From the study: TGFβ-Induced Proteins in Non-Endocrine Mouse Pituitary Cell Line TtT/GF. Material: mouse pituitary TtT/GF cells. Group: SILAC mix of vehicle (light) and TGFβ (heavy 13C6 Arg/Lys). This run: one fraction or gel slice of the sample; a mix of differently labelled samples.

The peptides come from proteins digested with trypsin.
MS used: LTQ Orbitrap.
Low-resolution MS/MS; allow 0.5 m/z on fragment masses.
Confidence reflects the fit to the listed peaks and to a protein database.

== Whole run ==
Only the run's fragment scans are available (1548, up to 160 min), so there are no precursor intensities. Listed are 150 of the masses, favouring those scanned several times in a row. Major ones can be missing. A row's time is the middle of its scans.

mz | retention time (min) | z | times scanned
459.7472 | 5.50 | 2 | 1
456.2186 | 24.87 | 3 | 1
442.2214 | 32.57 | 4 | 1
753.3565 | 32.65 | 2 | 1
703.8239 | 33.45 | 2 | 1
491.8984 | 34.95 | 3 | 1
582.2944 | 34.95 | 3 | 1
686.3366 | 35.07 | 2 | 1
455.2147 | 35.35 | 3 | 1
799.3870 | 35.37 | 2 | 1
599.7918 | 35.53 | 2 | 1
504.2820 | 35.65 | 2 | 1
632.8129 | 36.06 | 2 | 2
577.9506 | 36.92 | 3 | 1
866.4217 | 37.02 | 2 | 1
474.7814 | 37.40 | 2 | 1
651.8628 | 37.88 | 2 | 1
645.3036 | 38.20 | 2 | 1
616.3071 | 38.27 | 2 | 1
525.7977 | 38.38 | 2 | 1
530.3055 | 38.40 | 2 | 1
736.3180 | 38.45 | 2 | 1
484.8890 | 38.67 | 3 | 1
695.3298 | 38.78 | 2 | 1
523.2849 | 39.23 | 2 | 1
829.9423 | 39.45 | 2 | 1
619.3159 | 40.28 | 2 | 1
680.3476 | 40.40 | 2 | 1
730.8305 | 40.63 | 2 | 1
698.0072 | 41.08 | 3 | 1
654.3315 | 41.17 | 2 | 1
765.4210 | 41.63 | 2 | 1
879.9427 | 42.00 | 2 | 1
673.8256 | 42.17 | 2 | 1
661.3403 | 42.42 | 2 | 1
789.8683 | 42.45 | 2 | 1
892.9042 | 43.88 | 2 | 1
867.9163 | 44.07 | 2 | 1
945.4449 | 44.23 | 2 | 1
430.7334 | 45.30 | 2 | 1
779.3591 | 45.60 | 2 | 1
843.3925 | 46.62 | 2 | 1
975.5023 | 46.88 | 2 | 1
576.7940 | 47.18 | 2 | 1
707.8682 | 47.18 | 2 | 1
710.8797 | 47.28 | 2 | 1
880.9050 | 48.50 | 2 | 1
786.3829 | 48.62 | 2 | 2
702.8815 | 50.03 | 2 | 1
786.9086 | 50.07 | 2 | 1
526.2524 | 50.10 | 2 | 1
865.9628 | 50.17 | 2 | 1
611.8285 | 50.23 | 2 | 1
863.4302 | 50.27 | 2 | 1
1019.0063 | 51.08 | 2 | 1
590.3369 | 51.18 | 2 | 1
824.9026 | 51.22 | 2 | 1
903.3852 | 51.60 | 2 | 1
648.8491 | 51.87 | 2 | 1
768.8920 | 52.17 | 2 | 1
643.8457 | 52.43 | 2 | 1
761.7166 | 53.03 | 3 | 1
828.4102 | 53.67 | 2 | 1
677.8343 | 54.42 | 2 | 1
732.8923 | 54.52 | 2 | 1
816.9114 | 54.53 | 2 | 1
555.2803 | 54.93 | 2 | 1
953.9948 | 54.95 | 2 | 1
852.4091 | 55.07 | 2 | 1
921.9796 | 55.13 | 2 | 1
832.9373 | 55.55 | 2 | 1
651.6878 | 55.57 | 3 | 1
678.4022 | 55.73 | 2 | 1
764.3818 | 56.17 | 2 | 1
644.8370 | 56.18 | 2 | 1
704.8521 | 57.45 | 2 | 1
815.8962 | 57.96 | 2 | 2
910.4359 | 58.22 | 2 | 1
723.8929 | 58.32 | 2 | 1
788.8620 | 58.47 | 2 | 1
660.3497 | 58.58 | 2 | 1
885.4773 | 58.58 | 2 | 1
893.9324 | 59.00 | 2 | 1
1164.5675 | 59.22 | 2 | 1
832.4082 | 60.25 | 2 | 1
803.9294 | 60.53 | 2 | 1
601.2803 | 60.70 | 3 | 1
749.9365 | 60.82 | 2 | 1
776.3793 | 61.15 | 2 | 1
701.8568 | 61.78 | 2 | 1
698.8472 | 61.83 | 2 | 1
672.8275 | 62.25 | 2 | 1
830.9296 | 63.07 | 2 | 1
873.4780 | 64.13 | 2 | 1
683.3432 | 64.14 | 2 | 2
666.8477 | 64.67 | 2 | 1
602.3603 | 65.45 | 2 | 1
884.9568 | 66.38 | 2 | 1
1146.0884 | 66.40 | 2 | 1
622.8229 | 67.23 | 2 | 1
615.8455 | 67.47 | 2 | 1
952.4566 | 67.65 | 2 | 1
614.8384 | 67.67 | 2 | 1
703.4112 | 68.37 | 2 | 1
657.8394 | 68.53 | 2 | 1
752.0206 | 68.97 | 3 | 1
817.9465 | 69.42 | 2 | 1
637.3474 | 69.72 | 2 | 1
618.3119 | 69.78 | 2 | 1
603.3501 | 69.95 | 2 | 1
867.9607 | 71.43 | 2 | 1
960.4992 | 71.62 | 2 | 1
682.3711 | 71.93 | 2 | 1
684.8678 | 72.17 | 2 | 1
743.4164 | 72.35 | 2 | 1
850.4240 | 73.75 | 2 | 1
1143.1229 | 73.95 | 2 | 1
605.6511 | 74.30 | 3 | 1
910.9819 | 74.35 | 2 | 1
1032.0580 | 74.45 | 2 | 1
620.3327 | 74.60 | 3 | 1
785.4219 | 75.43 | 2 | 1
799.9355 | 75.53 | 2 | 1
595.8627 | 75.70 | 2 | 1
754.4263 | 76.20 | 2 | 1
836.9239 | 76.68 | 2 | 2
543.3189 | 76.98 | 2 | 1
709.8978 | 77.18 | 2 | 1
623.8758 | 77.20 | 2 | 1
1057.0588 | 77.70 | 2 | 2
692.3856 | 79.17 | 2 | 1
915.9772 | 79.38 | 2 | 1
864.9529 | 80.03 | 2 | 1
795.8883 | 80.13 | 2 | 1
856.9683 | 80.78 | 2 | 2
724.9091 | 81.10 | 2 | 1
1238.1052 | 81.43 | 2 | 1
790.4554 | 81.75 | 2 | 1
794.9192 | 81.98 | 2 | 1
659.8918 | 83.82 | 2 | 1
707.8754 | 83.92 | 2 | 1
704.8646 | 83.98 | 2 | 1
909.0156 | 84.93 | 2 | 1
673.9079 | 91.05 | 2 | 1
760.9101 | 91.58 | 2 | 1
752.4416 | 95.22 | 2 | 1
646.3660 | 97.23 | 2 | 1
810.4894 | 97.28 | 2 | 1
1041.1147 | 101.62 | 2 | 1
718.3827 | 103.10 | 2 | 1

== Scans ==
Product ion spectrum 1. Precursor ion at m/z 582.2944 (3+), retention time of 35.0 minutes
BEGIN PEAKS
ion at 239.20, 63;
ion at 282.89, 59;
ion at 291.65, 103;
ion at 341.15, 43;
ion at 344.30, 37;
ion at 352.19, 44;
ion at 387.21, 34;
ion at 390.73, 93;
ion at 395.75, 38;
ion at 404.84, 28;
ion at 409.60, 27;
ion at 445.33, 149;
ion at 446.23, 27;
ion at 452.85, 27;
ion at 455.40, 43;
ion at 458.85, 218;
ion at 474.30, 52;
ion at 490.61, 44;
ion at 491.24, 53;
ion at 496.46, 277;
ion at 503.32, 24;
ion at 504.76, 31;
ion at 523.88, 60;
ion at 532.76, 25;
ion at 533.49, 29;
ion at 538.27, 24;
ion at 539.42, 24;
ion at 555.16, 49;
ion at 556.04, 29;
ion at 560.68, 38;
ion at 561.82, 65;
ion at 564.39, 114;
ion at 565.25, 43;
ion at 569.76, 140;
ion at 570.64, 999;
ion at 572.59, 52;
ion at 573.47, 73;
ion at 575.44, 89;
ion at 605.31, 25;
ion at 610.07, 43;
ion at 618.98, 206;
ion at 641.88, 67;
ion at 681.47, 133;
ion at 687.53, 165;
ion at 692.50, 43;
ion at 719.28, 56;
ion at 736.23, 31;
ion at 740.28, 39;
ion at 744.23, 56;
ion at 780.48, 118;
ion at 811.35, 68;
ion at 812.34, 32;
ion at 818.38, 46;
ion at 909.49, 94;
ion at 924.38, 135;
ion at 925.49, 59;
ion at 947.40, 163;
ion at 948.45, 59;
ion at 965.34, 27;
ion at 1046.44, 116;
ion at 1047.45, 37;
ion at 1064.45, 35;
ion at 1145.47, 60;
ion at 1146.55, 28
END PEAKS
Labelled peaks: y3 +TYR[Label:13C(6)] 445.33 | y4 2+ +H 291.65 | y5 +V 681.47 | y6 +V 780.48 | y6 2+ 390.73 | y7 +E 909.49 | y7 2+ 455.40 | y9 2+ +NV 561.82 | y10 2+ +N 618.98 | y11 2+ +H 687.53 | y11 3+ 458.85 | b8 965.34 | b9 +V 1064.45 | b9 2+ 532.76 | y4-H2O 564.39 | b4-H2O 491.24 | b5-H2O 605.31 | b8-H2O 947.40 | b9-H2O 1046.44 | y12 3+ or y8-NH3 2+ 496.46 | y3 isotope 446.23 | y4-H2O isotope 565.25 | b9-H2O isotope 1047.45
Peptide call: EEIHNNVEVVHTYR[Label:13C(6)]
Estimated confidence: very high, 99%

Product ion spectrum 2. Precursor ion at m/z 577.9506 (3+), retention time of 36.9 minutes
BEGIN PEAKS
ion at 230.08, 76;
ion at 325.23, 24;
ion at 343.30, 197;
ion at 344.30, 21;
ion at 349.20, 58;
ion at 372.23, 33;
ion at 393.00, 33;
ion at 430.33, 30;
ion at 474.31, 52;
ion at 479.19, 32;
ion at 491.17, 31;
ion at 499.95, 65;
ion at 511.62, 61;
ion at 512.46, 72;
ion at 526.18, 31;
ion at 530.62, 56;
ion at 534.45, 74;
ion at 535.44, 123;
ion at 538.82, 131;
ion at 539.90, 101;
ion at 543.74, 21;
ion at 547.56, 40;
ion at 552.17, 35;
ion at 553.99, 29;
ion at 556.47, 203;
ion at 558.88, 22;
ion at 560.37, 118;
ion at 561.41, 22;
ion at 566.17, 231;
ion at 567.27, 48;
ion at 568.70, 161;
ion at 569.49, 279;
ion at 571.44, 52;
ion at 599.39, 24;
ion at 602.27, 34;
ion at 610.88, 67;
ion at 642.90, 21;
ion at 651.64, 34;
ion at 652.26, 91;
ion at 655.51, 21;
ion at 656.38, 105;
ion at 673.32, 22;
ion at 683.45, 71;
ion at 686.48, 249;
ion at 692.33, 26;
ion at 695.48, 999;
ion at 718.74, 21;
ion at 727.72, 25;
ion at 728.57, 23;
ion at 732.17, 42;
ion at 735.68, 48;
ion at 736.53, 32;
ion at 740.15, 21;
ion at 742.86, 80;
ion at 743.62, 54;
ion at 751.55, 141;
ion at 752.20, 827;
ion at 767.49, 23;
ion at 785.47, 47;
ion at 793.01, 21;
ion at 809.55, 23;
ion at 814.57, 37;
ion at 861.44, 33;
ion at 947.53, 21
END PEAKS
Labelled peaks: y3 +APR[Label:13C(6)] 349.20 | y4 +Y 512.46 | y6 +GS 656.38 | y7 +E 785.47 | y12 2+ 652.26 | y13 2+ +S 695.48 | y14 2+ +I 752.20 | y15 2+ +D 809.55 | b2 +ND 230.08 | b3 +I 343.30 | b4 +S 430.33 | b7 +SHP 751.55 | b9 +PV 947.53 | b10 2+ +E 538.82 | y13-H2O 2+ 686.48 | b3-H2O 325.23
Peptide call: NDISSHPPVEGSYAPR[Label:13C(6)]
Estimated confidence: very high, 99%

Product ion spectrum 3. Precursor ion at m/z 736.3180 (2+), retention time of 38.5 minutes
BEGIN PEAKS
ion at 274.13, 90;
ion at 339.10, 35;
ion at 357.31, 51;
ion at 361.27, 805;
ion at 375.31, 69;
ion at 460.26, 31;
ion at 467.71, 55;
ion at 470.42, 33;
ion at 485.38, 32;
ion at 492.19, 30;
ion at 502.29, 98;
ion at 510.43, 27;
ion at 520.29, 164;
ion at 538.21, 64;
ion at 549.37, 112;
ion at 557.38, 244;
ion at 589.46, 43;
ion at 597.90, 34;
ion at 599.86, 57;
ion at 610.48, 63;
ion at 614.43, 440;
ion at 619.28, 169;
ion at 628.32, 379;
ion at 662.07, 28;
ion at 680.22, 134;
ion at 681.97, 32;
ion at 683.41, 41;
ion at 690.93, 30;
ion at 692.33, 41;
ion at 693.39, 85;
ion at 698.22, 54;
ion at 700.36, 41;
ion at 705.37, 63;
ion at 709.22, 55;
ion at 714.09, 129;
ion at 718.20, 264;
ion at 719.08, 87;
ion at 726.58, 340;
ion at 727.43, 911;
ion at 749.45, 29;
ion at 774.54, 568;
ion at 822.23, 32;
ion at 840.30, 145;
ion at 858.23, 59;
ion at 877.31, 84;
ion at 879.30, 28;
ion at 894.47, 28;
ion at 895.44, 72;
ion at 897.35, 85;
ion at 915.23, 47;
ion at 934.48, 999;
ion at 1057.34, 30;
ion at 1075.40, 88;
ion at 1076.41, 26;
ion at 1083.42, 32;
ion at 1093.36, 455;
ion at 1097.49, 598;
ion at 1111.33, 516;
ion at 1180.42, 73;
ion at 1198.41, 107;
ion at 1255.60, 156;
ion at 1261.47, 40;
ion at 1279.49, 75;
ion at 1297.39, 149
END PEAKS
Labelled peaks: y3 +SVR 361.27 | y4 +V 460.26 | y5 +P 557.38 | y6 +G 614.43 | y7 +C[Carbamidomethyl] 774.54 | y8 +C[Carbamidomethyl] 934.48 | y8 2+ 467.71 | y9 +Y 1097.49 | y9 2+ 549.37 | y10 2+ +T 599.86 | y11 +G 1255.60 | y11 2+ 628.32 | b4 375.31 | b5 +Y 538.21 | b6 +C[Carbamidomethyl] 698.22 | b7 +C[Carbamidomethyl] 858.23 | b8 +G 915.23 | b10 +PV 1111.33 | b11 +S 1198.41 | y11-H2O 2+ 619.28 | b4-H2O 357.31 | b5-H2O 520.29 | b6-H2O 680.22 | b7-H2O 840.30 | b8-H2O 897.35 | b10-H2O 1093.36 | b12-H2O 1279.49 | a10 1083.42 | b3 or y2 274.13 | p-H2O 2+ 727.43
Peptide call: SEGTYC[Carbamidomethyl]C[Carbamidomethyl]GPVSVR
Estimated confidence: very high, 99%

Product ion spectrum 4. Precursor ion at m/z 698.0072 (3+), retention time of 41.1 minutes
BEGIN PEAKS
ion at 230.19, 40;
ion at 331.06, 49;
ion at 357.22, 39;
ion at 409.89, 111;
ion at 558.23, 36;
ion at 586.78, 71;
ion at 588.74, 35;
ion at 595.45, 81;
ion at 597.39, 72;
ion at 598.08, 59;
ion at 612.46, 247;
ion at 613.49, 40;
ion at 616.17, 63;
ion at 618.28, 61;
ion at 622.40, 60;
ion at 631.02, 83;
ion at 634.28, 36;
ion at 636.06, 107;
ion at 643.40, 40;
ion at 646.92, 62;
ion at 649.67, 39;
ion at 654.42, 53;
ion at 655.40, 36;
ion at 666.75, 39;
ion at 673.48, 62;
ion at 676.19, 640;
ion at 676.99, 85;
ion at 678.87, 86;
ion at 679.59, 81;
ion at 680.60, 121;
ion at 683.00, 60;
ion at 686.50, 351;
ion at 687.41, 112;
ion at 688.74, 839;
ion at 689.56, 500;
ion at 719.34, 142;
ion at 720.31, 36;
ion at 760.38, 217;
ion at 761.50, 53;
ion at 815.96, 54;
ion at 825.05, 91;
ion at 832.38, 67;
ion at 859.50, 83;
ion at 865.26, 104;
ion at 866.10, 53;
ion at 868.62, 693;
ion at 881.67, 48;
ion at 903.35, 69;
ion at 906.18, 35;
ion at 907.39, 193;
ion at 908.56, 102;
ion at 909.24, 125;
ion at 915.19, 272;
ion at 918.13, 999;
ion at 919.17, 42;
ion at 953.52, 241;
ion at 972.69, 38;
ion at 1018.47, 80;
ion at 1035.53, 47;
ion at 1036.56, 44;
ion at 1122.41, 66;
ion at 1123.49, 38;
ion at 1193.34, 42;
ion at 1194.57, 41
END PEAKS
Labelled peaks: y3 +SPK 331.06 | y6 +GTE 618.28 | y7 +T 719.34 | y8 +I 832.38 | y9 +A 903.35 | y10 +D 1018.47 | y12 2+ +HH 646.92 | y14 2+ +VQ 760.38 | y15 2+ +E 825.05 | y16 2+ +S 868.62 | y17 2+ +V 918.13 | y17 3+ 612.46 | y18 2+ +A 953.52 | y18 3+ 636.06 | b3 +WAV 357.22 | b10 2+ 595.45 | b11 2+ +A 631.02 | b16 2+ 881.67 | y16-H2O 2+ 859.50 | b6-H2O 654.42 | a2 230.19 | y7 isotope 720.31
Peptide call: WAVSEVQHHDAITGTESPK
Estimated confidence: very high, 99%

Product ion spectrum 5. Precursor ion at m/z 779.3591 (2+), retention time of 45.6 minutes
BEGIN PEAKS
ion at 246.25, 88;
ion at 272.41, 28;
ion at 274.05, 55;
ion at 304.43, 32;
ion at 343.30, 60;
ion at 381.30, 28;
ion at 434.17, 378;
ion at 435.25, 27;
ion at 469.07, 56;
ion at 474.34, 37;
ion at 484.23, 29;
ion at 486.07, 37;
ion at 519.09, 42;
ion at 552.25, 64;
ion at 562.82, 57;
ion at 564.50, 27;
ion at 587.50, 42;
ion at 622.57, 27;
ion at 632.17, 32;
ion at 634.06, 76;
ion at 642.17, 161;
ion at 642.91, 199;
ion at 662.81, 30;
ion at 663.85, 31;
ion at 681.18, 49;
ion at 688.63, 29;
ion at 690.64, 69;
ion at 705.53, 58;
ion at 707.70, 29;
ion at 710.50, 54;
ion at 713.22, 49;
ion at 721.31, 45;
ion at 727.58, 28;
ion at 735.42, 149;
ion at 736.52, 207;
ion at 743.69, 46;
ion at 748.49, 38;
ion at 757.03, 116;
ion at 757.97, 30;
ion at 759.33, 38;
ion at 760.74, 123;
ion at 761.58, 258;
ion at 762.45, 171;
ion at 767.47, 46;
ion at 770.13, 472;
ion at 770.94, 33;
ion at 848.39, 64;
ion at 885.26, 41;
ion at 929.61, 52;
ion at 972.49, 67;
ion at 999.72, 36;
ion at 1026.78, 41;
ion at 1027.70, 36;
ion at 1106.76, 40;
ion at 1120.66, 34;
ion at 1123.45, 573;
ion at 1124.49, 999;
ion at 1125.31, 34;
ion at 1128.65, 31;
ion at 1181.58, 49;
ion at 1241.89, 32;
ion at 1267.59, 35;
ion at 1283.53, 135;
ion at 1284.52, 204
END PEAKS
Labelled peaks: y10 1124.49 | y10 2+ 562.82 | y11 +C[Carbamidomethyl] 1284.52 | y11 2+ 642.91 | b2 +C[Carbamidomethyl]I 274.05 | b3 +C[Carbamidomethyl] 434.17 | b7 848.39 | y11-NH3 1267.59 | a2 246.25 | p-H2O 2+ 770.13 | b3 isotope 435.25 | y10 isotope 1125.31
Peptide call: C[Carbamidomethyl]IC[Carbamidomethyl]PPGYSLQNDK[Label:13C(6)]
Estimated confidence: very low, 35%

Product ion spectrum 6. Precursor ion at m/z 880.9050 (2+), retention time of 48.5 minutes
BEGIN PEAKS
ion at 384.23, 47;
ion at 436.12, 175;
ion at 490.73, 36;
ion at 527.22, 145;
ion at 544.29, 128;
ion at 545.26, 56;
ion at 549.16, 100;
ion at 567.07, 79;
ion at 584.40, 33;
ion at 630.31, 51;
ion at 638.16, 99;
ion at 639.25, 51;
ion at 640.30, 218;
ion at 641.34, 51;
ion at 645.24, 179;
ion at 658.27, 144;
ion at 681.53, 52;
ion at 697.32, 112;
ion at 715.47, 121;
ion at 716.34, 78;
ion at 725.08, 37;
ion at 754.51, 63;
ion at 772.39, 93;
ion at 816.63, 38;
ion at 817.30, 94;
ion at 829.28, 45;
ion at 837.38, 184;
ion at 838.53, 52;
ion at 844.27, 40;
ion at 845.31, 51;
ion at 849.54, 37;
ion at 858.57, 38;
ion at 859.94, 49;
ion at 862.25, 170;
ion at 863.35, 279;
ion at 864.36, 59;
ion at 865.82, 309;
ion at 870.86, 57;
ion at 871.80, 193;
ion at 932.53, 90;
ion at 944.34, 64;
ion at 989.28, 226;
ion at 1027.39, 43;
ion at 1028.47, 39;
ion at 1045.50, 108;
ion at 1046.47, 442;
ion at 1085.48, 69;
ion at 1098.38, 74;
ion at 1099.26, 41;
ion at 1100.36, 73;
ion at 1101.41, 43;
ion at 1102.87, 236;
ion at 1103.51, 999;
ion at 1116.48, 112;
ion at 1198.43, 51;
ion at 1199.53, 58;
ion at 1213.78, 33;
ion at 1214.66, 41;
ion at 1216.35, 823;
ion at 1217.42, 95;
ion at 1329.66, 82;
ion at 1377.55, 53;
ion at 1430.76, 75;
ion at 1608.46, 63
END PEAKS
Labelled peaks: y3 +C[Carbamidomethyl]AK[Label:13C(6)] 384.23 | y4 +C[Carbamidomethyl] 544.29 | y5 +T 645.24 | y7 +TA 817.30 | y8 +D 932.53 | y9 +G 989.28 | y10 +G 1046.47 | y11 +G 1103.51 | y12 +I 1216.35 | y13 +I 1329.66 | y14 +T 1430.76 | b6 658.27 | b7 +G 715.47 | b8 +G 772.39 | b9 +G 829.28 | b10 +D 944.34 | b11 +T 1045.50 | b12 +A 1116.48 | b14 +TC[Carbamidomethyl] 1377.55 | b16 +C[Carbamidomethyl]A 1608.46 | y11-H2O 1085.48 | y12-H2O 1198.43 | b6-H2O 640.30 | b7-H2O 697.32 | b8-H2O 754.51 | b11-H2O 1027.39 | b12-H2O 1098.38 | a6 630.31 | b5-H2O or y4-NH3 527.22 | p-H2O 2+ 871.80 | b6-H2O isotope 641.34 | b12-H2O isotope 1099.26
Peptide call: GC[Carbamidomethyl]ITIIGGGDTATC[Carbamidomethyl]C[Carbamidomethyl]AK[Label:13C(6)]
Estimated confidence: very high, 99%

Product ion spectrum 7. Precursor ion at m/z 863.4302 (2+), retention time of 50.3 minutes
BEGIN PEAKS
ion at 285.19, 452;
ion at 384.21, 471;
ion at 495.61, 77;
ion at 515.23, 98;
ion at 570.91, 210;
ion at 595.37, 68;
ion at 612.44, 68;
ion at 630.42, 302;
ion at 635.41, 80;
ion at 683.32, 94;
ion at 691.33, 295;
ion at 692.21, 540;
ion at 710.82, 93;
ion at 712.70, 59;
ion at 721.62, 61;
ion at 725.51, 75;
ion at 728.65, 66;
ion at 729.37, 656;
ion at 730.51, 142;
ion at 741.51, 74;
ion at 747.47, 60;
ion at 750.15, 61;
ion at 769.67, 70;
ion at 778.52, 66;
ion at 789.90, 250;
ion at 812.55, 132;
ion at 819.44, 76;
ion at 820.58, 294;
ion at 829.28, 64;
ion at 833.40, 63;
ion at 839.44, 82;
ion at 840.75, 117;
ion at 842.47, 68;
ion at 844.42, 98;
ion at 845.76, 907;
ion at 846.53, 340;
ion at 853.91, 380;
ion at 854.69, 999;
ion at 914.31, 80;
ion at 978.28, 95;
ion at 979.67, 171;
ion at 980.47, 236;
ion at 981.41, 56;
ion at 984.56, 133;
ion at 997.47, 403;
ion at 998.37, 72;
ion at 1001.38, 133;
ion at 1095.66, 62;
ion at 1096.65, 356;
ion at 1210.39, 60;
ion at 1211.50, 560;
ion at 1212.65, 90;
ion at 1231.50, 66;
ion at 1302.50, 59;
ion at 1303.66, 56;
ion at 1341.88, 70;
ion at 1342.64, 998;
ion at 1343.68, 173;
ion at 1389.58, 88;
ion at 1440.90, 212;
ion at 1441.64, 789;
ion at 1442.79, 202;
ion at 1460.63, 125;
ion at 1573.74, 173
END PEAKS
Labelled peaks: y7 725.51 | y8 +S 812.55 | y10 +QG 997.47 | y11 +V 1096.65 | y12 +D 1211.50 | y13 +M 1342.64 | y14 +V 1441.64 | y14 2+ 721.62 | y15 2+ +H 789.90 | b2 +FH 285.19 | b3 +V 384.21 | b4 +M 515.23 | b5 +D 630.42 | b6 +V 729.37 | b8 +QG 914.31 | b9 +S 1001.38 | b11 +TE 1231.50 | b12 +A 1302.50 | b13 +S 1389.58 | b14 +A 1460.63 | b15 +I 1573.74 | y10-NH3 980.47 | b7-H2O 839.44 | a7 829.28 | p-H2O 2+ 854.69 | b6 isotope 730.51 | y10-NH3 isotope 981.41 | y10 isotope 998.37 | y12 isotope 1212.65 | b12 isotope 1303.66 | y13 isotope 1343.68 | y14 isotope 1442.79
Peptide call: FHVMDVQGSTEASAIK[Label:13C(6)]
Estimated confidence: very high, 99%

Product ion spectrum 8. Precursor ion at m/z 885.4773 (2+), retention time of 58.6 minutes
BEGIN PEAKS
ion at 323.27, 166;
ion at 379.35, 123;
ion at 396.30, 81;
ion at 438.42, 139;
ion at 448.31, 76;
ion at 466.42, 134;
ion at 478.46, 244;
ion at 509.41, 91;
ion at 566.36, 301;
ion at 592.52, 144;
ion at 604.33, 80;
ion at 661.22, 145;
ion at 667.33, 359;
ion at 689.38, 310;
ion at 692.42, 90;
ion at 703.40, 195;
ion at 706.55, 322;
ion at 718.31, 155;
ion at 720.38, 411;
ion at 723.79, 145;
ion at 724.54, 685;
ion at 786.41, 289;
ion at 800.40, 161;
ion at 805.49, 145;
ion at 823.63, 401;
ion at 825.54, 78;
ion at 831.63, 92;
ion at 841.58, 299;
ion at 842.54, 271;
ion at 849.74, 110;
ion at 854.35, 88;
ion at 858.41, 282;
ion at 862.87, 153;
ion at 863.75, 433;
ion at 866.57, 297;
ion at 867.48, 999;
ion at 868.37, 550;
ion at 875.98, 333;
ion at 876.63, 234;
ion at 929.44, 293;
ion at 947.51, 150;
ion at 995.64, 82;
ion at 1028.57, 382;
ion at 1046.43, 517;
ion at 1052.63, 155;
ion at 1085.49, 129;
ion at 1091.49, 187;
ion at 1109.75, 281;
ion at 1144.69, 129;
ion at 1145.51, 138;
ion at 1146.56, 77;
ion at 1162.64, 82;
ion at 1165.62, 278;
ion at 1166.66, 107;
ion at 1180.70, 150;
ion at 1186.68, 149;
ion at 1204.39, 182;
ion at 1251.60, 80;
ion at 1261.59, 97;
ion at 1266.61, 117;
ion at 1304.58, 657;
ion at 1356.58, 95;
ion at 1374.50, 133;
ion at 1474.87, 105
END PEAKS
Labelled peaks: y3 +NTR[Label:13C(6)] 396.30 | y4 +L 509.41 | y5 +G 566.36 | y6 +T 667.33 | y7 +G 724.54 | y8 +V 823.63 | y10 +TA 995.64 | y11 +G 1052.63 | y12 +G 1109.75 | y13 +A 1180.70 | y14 +A 1251.60 | b6 661.22 | b7 +G 718.31 | b10 +GTA 947.51 | b11 +V 1046.43 | b14 +GTG 1261.59 | y3-NH3 379.35 | y8-H2O 805.49 | y13-H2O 1162.64 | b9-H2O 858.41 | b10-H2O 929.44 | b11-H2O 1028.57 | b12-H2O 1085.49 | b13-H2O 1186.68 | p-H2O 2+ 875.98
Peptide call: IYELAAGGTAVGTGLNTR[Label:13C(6)]
Estimated confidence: very high, 99%

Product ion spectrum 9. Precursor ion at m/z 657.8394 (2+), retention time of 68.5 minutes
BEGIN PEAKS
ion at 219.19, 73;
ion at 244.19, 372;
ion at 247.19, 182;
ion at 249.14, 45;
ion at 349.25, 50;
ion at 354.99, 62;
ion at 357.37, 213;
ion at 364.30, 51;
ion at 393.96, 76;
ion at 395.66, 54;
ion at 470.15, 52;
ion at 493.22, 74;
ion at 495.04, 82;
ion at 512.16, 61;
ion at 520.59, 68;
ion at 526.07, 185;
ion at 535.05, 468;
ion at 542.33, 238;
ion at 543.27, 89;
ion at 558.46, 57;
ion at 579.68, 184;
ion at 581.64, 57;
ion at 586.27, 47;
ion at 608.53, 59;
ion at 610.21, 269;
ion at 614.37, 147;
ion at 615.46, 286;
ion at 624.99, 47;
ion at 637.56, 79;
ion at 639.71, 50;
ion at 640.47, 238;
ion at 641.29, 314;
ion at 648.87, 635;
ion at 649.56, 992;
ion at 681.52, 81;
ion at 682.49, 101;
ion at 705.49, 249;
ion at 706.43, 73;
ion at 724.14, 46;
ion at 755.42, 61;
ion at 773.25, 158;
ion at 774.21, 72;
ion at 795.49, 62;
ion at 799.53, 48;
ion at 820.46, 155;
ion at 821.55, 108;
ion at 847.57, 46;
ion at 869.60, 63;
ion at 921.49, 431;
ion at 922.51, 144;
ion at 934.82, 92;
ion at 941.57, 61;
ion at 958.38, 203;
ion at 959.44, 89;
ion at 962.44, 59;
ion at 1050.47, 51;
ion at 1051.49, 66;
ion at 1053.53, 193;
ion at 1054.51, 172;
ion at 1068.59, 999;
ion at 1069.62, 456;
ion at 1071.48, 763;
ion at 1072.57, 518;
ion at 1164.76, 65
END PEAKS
Labelled peaks: y2 +PK 244.19 | y3 +I 357.37 | y5 +GQ 542.33 | y6 +Y 705.49 | y7 +D 820.46 | y8 +T 921.49 | y9 +F 1068.59 | y9 2+ 535.05 | y10 2+ +F 608.53 | b2 +VF 247.19 | b5 +FTD 610.21 | b6 +Y 773.25 | b8 +GQ 958.38 | b9 +I 1071.48 | y9-H2O 1050.47 | y9-NH3 1051.49 | b6-H2O 755.42 | b8-NH3 941.57 | b9-H2O 1053.53 | a2 219.19 | p-H2O 2+ 648.87 | y5 isotope 543.27 | y6 isotope 706.43 | b6 isotope 774.21 | y8 isotope 922.51 | b8 isotope 959.44 | y9 isotope 1069.62 | b9 isotope 1072.57
Peptide call: VFFTDYGQIPK
Estimated confidence: very high, 99%

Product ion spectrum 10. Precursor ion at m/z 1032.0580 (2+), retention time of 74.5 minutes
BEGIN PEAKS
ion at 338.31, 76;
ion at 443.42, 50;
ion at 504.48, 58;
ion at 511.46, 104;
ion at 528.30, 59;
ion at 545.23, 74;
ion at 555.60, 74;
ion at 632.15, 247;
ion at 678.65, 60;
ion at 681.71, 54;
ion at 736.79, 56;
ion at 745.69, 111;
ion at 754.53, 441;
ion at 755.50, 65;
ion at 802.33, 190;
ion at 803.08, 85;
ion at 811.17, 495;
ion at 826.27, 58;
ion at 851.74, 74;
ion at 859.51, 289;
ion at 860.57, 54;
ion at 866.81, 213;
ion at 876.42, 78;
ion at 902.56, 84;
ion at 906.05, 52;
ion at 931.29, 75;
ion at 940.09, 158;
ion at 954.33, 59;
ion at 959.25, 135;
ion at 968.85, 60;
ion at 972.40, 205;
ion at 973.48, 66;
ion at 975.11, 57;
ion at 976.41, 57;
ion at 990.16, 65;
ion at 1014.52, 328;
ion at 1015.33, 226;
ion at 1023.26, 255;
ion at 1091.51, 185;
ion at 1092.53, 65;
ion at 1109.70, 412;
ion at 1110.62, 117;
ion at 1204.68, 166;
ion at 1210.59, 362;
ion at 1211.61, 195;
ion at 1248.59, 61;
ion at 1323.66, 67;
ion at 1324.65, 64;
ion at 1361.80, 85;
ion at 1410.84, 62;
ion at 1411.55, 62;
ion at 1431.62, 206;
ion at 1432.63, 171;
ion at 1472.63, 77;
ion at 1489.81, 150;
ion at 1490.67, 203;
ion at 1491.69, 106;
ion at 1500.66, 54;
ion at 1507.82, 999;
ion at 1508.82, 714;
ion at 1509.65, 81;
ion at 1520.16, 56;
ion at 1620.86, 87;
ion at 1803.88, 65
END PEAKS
Labelled peaks: y5 545.23 | y6 +S 632.15 | y8 +NL 859.51 | y9 +L 972.40 | y10 +H 1109.70 | y10 2+ 555.60 | y11 +T 1210.59 | y12 +L 1323.66 | y13 +S 1410.84 | y14 +P 1507.82 | y14 2+ 754.53 | y15 +L 1620.86 | y15 2+ 811.17 | y17 2+ +EE 940.09 | b4 443.42 | b10 1091.51 | b11 +L 1204.68 | b13 +NL 1431.62 | b17 1803.88 | b17 2+ 902.56 | b18 2+ +L 959.25 | y14-H2O 1489.81 | b14-H2O 1500.66 | y7 or y14-H2O 2+ 745.69 | y14-NH3 or a14 1490.67 | p-H2O 2+ 1023.26 | y8 isotope 860.57 | y9 isotope 973.48 | y10 isotope 1110.62 | y11 isotope 1211.61 | y12 isotope 1324.65 | b13 isotope 1432.63 | y14 isotope 1508.82
Peptide call: LAEELPSLTHLNLSGNNLK
Estimated confidence: very high, 99%

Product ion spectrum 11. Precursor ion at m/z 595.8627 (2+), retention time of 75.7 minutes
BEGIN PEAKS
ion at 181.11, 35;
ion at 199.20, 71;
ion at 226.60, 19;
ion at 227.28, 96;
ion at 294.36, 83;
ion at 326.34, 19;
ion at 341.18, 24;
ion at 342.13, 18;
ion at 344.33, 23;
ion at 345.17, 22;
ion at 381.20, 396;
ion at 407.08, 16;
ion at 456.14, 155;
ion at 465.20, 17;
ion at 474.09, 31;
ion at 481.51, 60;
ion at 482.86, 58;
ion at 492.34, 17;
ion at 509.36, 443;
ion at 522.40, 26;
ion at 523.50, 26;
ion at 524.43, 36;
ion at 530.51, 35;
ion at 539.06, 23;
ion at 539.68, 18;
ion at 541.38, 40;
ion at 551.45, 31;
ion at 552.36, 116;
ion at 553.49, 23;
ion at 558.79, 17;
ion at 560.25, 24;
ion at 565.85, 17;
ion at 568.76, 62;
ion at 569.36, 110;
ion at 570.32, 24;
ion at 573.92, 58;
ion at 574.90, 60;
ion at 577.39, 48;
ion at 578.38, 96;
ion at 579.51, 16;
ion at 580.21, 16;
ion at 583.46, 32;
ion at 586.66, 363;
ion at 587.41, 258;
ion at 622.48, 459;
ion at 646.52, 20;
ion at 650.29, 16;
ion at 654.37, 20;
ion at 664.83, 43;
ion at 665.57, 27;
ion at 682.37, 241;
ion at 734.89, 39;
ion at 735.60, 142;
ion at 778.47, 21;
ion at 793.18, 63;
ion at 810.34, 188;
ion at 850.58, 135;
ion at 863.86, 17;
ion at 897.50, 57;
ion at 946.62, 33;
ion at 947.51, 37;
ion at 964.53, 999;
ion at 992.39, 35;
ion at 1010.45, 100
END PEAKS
Labelled peaks: y1 +R[Label:13C(6)] 181.11 | y2 +L 294.36 | y3 +S 381.20 | y4 +Q 509.36 | y5 +L 622.48 | y6 +L 735.60 | y7 +D 850.58 | y8 +N 964.53 | y8 2+ 482.86 | b2 +II 227.28 | b3 +N 341.18 | b4 +D 456.14 | b5 +L 569.36 | b6 +L 682.37 | b7 +Q 810.34 | b8 +S 897.50 | b9 +L 1010.45 | y8-H2O 946.62 | y8-NH3 947.51 | b5-H2O 551.45 | b5-NH3 552.36 | a2 199.20 | a5 541.38 | p-H2O 2+ 586.66 | b5-NH3 isotope 553.49 | b5 isotope 570.32
Peptide call: IINDLLQSLR[Label:13C(6)]
Estimated confidence: very high, 99%

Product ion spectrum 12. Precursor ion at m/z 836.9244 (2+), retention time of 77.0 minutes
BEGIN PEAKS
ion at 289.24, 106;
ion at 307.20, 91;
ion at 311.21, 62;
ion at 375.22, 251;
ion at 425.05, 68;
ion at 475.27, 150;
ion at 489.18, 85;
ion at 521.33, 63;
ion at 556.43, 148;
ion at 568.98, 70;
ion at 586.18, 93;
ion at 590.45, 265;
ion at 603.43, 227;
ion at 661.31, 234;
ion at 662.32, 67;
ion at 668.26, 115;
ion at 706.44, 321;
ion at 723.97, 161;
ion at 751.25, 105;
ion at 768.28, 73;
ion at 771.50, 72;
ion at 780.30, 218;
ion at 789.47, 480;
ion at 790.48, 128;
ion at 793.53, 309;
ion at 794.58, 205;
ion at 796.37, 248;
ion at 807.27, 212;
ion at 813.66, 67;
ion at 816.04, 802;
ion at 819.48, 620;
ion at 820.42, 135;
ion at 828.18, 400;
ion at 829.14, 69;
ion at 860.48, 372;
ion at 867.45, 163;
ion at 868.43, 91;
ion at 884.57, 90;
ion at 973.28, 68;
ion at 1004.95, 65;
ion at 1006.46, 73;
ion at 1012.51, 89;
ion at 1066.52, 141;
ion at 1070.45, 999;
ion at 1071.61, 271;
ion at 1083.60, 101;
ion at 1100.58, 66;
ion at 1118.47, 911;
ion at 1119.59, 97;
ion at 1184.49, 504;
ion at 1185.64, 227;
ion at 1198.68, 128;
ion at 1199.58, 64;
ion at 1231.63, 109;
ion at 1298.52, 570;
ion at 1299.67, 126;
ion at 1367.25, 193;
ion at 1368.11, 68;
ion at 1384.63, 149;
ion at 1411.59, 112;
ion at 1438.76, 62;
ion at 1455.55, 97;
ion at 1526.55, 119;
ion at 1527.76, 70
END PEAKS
Labelled peaks: y3 +AAK 289.24 | y4 +W 475.27 | y5 +D 590.45 | y6 +A 661.31 | y7 +Q 789.47 | y8 +A 860.48 | y9 +L 973.28 | y10 +P 1070.45 | y11 +N 1184.49 | y12 +N 1298.52 | y13 +I 1411.59 | y13 2+ 706.44 | y14 2+ +F 780.30 | b3 +NFI 375.22 | b4 +N 489.18 | b5 +N 603.43 | b7 +PL 813.66 | b8 +A 884.57 | b9 +Q 1012.51 | b10 +A 1083.60 | b11 +D 1198.68 | b12 +W 1384.63 | b13 +A 1455.55 | b14 +A 1526.55 | b5-NH3 586.18 | b7-NH3 796.37 | b8-NH3 867.45 | b10-NH3 1066.52 | b13-NH3 1438.76 | p-H2O 2+ 828.18 | y6 isotope 662.32 | y7 isotope 790.48 | b8-NH3 isotope 868.43 | y10 isotope 1071.61 | y11 isotope 1185.64 | b11 isotope 1199.58 | y12 isotope 1299.67
Peptide call: NFINNPLAQADWAAK
Estimated confidence: very high, 99%

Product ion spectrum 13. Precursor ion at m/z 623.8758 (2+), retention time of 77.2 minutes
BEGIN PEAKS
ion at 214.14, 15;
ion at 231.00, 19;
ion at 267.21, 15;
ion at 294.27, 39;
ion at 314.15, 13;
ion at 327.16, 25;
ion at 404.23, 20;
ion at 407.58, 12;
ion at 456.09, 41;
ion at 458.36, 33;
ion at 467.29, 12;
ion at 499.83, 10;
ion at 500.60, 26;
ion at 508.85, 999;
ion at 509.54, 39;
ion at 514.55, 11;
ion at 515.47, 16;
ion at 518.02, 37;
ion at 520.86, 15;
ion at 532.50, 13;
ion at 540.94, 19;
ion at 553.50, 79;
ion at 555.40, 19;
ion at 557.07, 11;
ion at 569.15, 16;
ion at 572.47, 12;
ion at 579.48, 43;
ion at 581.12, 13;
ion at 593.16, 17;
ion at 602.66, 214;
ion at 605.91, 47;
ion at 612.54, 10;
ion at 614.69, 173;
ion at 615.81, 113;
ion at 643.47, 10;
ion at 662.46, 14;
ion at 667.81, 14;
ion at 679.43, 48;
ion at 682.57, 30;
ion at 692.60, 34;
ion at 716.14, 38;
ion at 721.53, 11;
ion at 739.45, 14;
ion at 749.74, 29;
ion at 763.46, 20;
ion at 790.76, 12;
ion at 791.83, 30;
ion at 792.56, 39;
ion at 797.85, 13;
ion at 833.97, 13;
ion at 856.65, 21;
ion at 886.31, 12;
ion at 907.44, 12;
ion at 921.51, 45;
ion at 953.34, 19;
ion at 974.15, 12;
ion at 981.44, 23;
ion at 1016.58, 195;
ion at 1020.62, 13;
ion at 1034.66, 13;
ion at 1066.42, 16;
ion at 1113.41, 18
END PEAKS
Labelled peaks: y2 +LR[Label:13C(6)] 294.27 | y5 +ATL 579.48 | y6 +L 692.60 | y9 +PQV 1016.58 | y9 2+ 508.85 | b4 456.09 | p-H2O 2+ 614.69
Peptide call: TEPQVLATLLR[Label:13C(6)]
Estimated confidence: very high, 99%

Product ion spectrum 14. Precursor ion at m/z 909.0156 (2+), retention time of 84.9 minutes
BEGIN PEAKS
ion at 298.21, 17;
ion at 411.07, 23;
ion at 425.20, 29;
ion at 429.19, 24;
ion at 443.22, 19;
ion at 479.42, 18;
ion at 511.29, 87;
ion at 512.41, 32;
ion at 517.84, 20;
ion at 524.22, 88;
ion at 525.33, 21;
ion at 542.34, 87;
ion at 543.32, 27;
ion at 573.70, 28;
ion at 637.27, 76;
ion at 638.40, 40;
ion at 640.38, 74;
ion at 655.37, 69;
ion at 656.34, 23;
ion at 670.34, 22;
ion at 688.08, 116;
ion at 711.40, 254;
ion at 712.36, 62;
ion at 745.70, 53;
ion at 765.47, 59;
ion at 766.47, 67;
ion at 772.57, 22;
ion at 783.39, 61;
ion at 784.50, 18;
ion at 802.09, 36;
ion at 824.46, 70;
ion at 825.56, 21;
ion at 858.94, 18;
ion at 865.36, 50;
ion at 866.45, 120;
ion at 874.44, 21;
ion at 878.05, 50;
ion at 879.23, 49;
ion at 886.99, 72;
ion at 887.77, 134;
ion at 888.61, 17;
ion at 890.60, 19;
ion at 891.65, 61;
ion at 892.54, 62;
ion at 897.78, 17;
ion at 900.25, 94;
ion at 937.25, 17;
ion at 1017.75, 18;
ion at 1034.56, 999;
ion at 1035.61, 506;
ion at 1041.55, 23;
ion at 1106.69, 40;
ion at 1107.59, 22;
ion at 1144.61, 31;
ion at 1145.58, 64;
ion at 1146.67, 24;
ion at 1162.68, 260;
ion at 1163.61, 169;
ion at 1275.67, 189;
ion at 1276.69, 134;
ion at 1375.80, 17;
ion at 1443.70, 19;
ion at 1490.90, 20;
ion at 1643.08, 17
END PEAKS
Labelled peaks: y4 511.29 | y5 +E 640.38 | y6 +A 711.40 | y7 +I 824.46 | y9 +PL 1034.56 | y9 2+ 517.84 | y10 +Q 1162.68 | y11 +L 1275.67 | y12 2+ +V 688.08 | y14 2+ +ID 802.09 | b5 542.34 | b6 +L 655.37 | b7 +Q 783.39 | b10 +PLI 1106.69 | y10-H2O 1144.61 | y10-NH3 1145.58 | b4-H2O 425.20 | b5-H2O 524.22 | b6-H2O 637.27 | b7-H2O 765.47 | b7-NH3 766.47 | p-H2O 2+ 900.25 | y4 isotope 512.41 | b5 isotope 543.32 | b6 isotope 656.34 | y6 isotope 712.36 | b7 isotope 784.50 | y7 isotope 825.56 | y9 isotope 1035.61 | b10 isotope 1107.59 | y10-NH3 isotope 1146.67 | y10 isotope 1163.61 | y11 isotope 1276.69
Peptide call: TLIDVLQPLIAEHQAR
Estimated confidence: very high, 99%

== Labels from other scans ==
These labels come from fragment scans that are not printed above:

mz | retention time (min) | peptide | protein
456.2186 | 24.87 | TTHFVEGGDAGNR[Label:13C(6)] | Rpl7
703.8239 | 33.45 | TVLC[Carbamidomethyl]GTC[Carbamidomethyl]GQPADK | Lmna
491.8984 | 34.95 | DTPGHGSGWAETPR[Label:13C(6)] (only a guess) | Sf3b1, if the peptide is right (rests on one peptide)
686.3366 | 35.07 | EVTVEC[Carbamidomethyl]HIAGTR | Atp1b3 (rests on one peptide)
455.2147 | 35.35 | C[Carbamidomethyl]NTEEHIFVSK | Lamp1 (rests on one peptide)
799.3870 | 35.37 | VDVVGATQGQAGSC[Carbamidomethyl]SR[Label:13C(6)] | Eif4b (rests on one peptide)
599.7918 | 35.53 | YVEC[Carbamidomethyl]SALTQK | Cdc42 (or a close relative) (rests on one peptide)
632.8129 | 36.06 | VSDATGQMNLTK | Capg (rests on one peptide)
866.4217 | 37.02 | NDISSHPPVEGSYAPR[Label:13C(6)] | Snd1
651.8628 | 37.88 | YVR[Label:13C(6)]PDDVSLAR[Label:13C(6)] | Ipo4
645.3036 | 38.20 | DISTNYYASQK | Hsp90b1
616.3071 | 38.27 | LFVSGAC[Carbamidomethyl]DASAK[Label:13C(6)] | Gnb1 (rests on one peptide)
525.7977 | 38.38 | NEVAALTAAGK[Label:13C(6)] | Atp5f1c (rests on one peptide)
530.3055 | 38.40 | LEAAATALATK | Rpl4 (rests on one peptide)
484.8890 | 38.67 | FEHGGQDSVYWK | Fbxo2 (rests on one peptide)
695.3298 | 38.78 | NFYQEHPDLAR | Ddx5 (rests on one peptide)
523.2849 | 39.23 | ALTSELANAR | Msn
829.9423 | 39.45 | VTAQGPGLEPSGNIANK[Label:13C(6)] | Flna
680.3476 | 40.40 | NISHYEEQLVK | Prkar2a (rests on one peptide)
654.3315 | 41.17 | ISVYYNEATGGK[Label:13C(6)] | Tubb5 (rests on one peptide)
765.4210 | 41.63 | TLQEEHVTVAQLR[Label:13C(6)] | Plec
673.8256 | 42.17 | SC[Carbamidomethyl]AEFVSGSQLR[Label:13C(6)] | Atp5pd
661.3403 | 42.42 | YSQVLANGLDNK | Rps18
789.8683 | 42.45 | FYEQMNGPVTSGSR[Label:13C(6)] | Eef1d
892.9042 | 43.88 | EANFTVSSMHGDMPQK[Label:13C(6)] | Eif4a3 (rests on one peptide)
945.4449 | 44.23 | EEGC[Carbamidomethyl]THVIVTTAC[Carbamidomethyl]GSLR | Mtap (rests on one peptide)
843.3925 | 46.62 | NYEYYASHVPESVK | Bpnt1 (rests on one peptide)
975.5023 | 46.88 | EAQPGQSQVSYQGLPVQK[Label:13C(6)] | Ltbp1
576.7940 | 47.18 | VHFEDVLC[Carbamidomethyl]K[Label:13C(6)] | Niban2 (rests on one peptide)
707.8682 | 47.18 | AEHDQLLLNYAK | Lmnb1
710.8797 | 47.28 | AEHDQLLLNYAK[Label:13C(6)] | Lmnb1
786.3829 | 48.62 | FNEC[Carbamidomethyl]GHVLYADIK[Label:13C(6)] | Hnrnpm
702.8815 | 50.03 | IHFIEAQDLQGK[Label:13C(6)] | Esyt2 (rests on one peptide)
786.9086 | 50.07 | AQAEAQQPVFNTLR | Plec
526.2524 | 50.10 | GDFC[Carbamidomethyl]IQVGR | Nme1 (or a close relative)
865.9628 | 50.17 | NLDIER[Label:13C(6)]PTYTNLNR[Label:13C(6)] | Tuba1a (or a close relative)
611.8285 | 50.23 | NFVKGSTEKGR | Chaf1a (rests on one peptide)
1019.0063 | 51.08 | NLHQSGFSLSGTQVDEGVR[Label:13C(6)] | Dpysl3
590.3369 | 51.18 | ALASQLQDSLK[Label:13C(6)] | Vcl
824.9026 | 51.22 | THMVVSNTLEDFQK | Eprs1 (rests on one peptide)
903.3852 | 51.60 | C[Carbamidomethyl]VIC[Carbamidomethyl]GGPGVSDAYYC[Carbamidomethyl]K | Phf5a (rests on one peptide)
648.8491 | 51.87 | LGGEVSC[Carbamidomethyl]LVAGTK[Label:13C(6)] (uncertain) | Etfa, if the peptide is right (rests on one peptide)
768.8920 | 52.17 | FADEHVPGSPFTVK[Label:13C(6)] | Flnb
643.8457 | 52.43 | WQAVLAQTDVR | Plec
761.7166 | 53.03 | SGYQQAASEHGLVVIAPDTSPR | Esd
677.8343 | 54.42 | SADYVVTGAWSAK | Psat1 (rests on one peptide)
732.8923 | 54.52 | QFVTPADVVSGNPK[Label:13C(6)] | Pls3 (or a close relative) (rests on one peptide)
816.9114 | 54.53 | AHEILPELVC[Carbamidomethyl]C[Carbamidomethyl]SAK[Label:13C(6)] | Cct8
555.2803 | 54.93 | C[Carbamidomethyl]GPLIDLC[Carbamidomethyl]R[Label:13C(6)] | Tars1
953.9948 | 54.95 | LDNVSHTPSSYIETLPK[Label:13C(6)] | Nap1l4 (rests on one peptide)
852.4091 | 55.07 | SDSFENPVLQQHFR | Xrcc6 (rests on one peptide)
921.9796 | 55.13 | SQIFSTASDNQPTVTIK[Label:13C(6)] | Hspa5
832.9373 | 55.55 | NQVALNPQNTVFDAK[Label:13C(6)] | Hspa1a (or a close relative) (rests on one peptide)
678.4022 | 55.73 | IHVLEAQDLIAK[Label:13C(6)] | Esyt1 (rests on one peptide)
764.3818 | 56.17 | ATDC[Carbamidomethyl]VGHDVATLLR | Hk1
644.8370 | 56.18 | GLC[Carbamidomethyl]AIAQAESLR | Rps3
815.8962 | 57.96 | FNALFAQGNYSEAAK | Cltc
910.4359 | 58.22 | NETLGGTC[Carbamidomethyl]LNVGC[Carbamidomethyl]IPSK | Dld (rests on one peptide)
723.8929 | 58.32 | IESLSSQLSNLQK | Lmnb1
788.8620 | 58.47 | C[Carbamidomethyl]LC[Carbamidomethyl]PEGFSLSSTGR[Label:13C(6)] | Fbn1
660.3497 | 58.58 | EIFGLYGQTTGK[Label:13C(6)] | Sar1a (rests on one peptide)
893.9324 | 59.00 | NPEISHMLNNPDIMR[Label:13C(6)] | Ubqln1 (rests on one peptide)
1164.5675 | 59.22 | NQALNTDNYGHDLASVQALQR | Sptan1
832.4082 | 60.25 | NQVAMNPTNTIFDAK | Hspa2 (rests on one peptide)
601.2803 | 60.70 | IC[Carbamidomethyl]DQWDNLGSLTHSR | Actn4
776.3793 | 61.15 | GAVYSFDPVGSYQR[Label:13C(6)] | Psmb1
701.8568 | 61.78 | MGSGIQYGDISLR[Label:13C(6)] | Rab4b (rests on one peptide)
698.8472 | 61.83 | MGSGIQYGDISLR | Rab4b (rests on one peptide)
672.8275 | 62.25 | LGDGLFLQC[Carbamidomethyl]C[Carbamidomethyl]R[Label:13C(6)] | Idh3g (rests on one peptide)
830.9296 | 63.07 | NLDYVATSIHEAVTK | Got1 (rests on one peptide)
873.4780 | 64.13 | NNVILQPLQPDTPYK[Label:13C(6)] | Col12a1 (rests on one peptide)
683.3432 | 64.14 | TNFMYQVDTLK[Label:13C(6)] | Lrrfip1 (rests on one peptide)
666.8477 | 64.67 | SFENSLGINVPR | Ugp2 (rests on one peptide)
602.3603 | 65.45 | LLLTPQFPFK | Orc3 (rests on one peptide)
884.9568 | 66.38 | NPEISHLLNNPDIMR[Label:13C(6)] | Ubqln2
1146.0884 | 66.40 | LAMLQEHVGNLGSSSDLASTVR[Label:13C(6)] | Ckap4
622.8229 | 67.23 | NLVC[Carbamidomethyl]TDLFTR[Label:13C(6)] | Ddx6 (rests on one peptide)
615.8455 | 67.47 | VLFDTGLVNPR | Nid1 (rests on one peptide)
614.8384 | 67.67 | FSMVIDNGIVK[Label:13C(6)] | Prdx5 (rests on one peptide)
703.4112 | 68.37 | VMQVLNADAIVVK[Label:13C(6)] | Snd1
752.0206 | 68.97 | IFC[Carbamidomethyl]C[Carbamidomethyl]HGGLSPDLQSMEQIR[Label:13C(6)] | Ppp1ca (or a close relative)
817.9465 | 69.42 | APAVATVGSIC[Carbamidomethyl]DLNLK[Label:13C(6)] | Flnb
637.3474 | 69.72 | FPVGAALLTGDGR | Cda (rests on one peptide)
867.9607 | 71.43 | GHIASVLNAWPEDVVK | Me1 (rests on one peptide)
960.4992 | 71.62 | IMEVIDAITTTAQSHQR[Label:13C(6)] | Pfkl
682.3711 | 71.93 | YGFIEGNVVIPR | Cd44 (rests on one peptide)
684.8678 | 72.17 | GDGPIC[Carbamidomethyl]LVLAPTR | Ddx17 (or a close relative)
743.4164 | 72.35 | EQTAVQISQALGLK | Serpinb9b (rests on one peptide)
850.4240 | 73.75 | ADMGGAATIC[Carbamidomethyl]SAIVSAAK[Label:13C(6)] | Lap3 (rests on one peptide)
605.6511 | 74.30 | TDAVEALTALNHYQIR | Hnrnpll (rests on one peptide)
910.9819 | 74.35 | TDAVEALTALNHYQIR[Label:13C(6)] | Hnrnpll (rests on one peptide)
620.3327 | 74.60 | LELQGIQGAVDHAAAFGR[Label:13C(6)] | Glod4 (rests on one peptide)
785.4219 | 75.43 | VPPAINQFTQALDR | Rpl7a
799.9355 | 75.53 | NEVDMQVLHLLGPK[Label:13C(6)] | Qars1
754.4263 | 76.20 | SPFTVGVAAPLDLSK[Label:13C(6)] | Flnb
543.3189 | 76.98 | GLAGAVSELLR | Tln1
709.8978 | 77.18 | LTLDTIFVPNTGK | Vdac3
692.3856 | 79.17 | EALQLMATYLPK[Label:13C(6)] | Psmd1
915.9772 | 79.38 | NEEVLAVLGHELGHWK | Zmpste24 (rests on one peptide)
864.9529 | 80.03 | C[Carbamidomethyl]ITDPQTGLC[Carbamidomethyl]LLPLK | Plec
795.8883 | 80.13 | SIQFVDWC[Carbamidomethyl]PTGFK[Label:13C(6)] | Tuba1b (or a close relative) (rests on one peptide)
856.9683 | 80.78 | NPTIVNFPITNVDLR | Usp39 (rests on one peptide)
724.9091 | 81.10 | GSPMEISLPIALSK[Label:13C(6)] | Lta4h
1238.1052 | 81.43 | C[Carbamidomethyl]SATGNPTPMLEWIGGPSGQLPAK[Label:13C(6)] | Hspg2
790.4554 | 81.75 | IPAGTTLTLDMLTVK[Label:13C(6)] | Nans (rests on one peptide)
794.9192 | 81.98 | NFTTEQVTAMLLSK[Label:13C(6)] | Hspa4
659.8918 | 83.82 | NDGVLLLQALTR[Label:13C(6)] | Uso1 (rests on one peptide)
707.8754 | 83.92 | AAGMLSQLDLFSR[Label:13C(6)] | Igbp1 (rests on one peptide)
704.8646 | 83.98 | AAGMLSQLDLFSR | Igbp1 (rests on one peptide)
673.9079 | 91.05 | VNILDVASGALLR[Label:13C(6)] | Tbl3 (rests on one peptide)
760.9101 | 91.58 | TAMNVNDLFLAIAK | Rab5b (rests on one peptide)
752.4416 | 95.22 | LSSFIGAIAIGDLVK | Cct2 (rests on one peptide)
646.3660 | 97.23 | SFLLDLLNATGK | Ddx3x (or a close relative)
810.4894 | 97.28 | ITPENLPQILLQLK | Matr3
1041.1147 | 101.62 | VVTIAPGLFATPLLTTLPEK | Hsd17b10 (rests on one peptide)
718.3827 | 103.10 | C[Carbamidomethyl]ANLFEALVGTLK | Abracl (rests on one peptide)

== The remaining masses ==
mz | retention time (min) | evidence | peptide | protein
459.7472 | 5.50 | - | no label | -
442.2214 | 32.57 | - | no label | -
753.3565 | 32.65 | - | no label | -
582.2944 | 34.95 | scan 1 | EEIHNNVEVVHTYR[Label:13C(6)] | Ndrg1
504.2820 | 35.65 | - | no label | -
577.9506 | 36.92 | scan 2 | NDISSHPPVEGSYAPR[Label:13C(6)] | Snd1
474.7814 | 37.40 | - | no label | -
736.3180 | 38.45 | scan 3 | SEGTYC[Carbamidomethyl]C[Carbamidomethyl]GPVSVR | Tgm2
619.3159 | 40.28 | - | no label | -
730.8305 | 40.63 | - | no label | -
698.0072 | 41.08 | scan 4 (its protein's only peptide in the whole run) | WAVSEVQHHDAITGTESPK | Man2b2 (rests on one peptide)
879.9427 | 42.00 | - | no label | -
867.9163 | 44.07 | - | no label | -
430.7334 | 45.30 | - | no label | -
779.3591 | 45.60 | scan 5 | C[Carbamidomethyl]IC[Carbamidomethyl]PPGYSLQNDK[Label:13C(6)] (only a guess) | Fbn1, if the peptide is right
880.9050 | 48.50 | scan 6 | GC[Carbamidomethyl]ITIIGGGDTATC[Carbamidomethyl]C[Carbamidomethyl]AK[Label:13C(6)] | Pgk1
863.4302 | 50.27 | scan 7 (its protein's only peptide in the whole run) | FHVMDVQGSTEASAIK[Label:13C(6)] | Pdia4 (rests on one peptide)
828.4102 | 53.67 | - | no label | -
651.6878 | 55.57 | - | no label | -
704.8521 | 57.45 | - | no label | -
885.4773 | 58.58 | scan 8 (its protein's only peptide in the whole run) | IYELAAGGTAVGTGLNTR[Label:13C(6)] | Fh (rests on one peptide)
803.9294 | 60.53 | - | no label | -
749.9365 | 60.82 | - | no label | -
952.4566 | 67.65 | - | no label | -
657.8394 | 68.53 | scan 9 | VFFTDYGQIPK | Lrp1
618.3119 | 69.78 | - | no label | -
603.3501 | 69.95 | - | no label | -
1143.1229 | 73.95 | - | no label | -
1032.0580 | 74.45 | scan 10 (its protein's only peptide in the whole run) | LAEELPSLTHLNLSGNNLK | Anp32b (rests on one peptide)
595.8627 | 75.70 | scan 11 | IINDLLQSLR[Label:13C(6)] | Khsrp
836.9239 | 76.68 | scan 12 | NFINNPLAQADWAAK | Myh9
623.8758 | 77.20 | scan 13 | TEPQVLATLLR[Label:13C(6)] | Ipo4
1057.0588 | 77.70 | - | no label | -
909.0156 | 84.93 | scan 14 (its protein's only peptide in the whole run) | TLIDVLQPLIAEHQAR | Wars1 (rests on one peptide)

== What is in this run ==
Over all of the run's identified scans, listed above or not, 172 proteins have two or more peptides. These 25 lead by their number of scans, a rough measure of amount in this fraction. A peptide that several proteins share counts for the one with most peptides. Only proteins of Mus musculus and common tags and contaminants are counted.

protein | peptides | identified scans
Trypsin (P00761, Sus scrofa), a common contaminant | 2 | 31
Plectin (Plec, Q9QXS1) | 18 | 30
Filamin-A (Flna, Q8BTM8) | 13 | 20
Filamin-B (Flnb, Q80X90) | 10 | 16
Prolow-density lipoprotein receptor-related protein 1 (Lrp1, Q91ZX7) | 9 | 12
Fibronectin (Fn1, P11276) | 9 | 12
Clathrin heavy chain 1 (Cltc, Q68FD5) | 7 | 12
Endoplasmin (Hsp90b1, P08113) | 3 | 11
Talin-1 (Tln1, P26039) | 7 | 10
Myosin-9 (Myh9, Q8VDD5) | 6 | 9
Elongation factor 1-delta (Eef1d, P57776) | 5 | 9
Phosphoglycerate kinase 1 (Pgk1, P09411) | 4 | 9
Cytoplasmic dynein 1 heavy chain 1 (Dync1h1, Q9JHU4) | 6 | 8
Actin, cytoplasmic 2 (Actg1, P63260) (or a close relative) | 5 | 8
Tubulin alpha-1A chain (Tuba1a, P68369) (or a close relative) | 5 | 8
ATP synthase F(1) complex catalytic subunit beta, mitochondrial (Atp5f1b, P56480) | 5 | 8
Cytoskeleton-associated protein 4 (Ckap4, Q8BMK4) | 4 | 8
Valine--tRNA ligase (Vars1, Q9Z1Q9) | 4 | 8
Prelamin-A/C (Lmna, P48678) | 5 | 7
Basement membrane-specific heparan sulfate proteoglycan core protein (Hspg2, Q05793) | 5 | 7
ATP-dependent 6-phosphofructokinase, liver type (Pfkl, P12382) | 4 | 7
Alpha-actinin-1 (Actn1, Q7TPR4) (or a close relative) | 4 | 7
Moesin (Msn, P26041) | 4 | 7
Collagen alpha-1(I) chain (Col1a1, P11087) | 4 | 7
S-formylglutathione hydrolase (Esd, Q9R0P3) | 3 | 7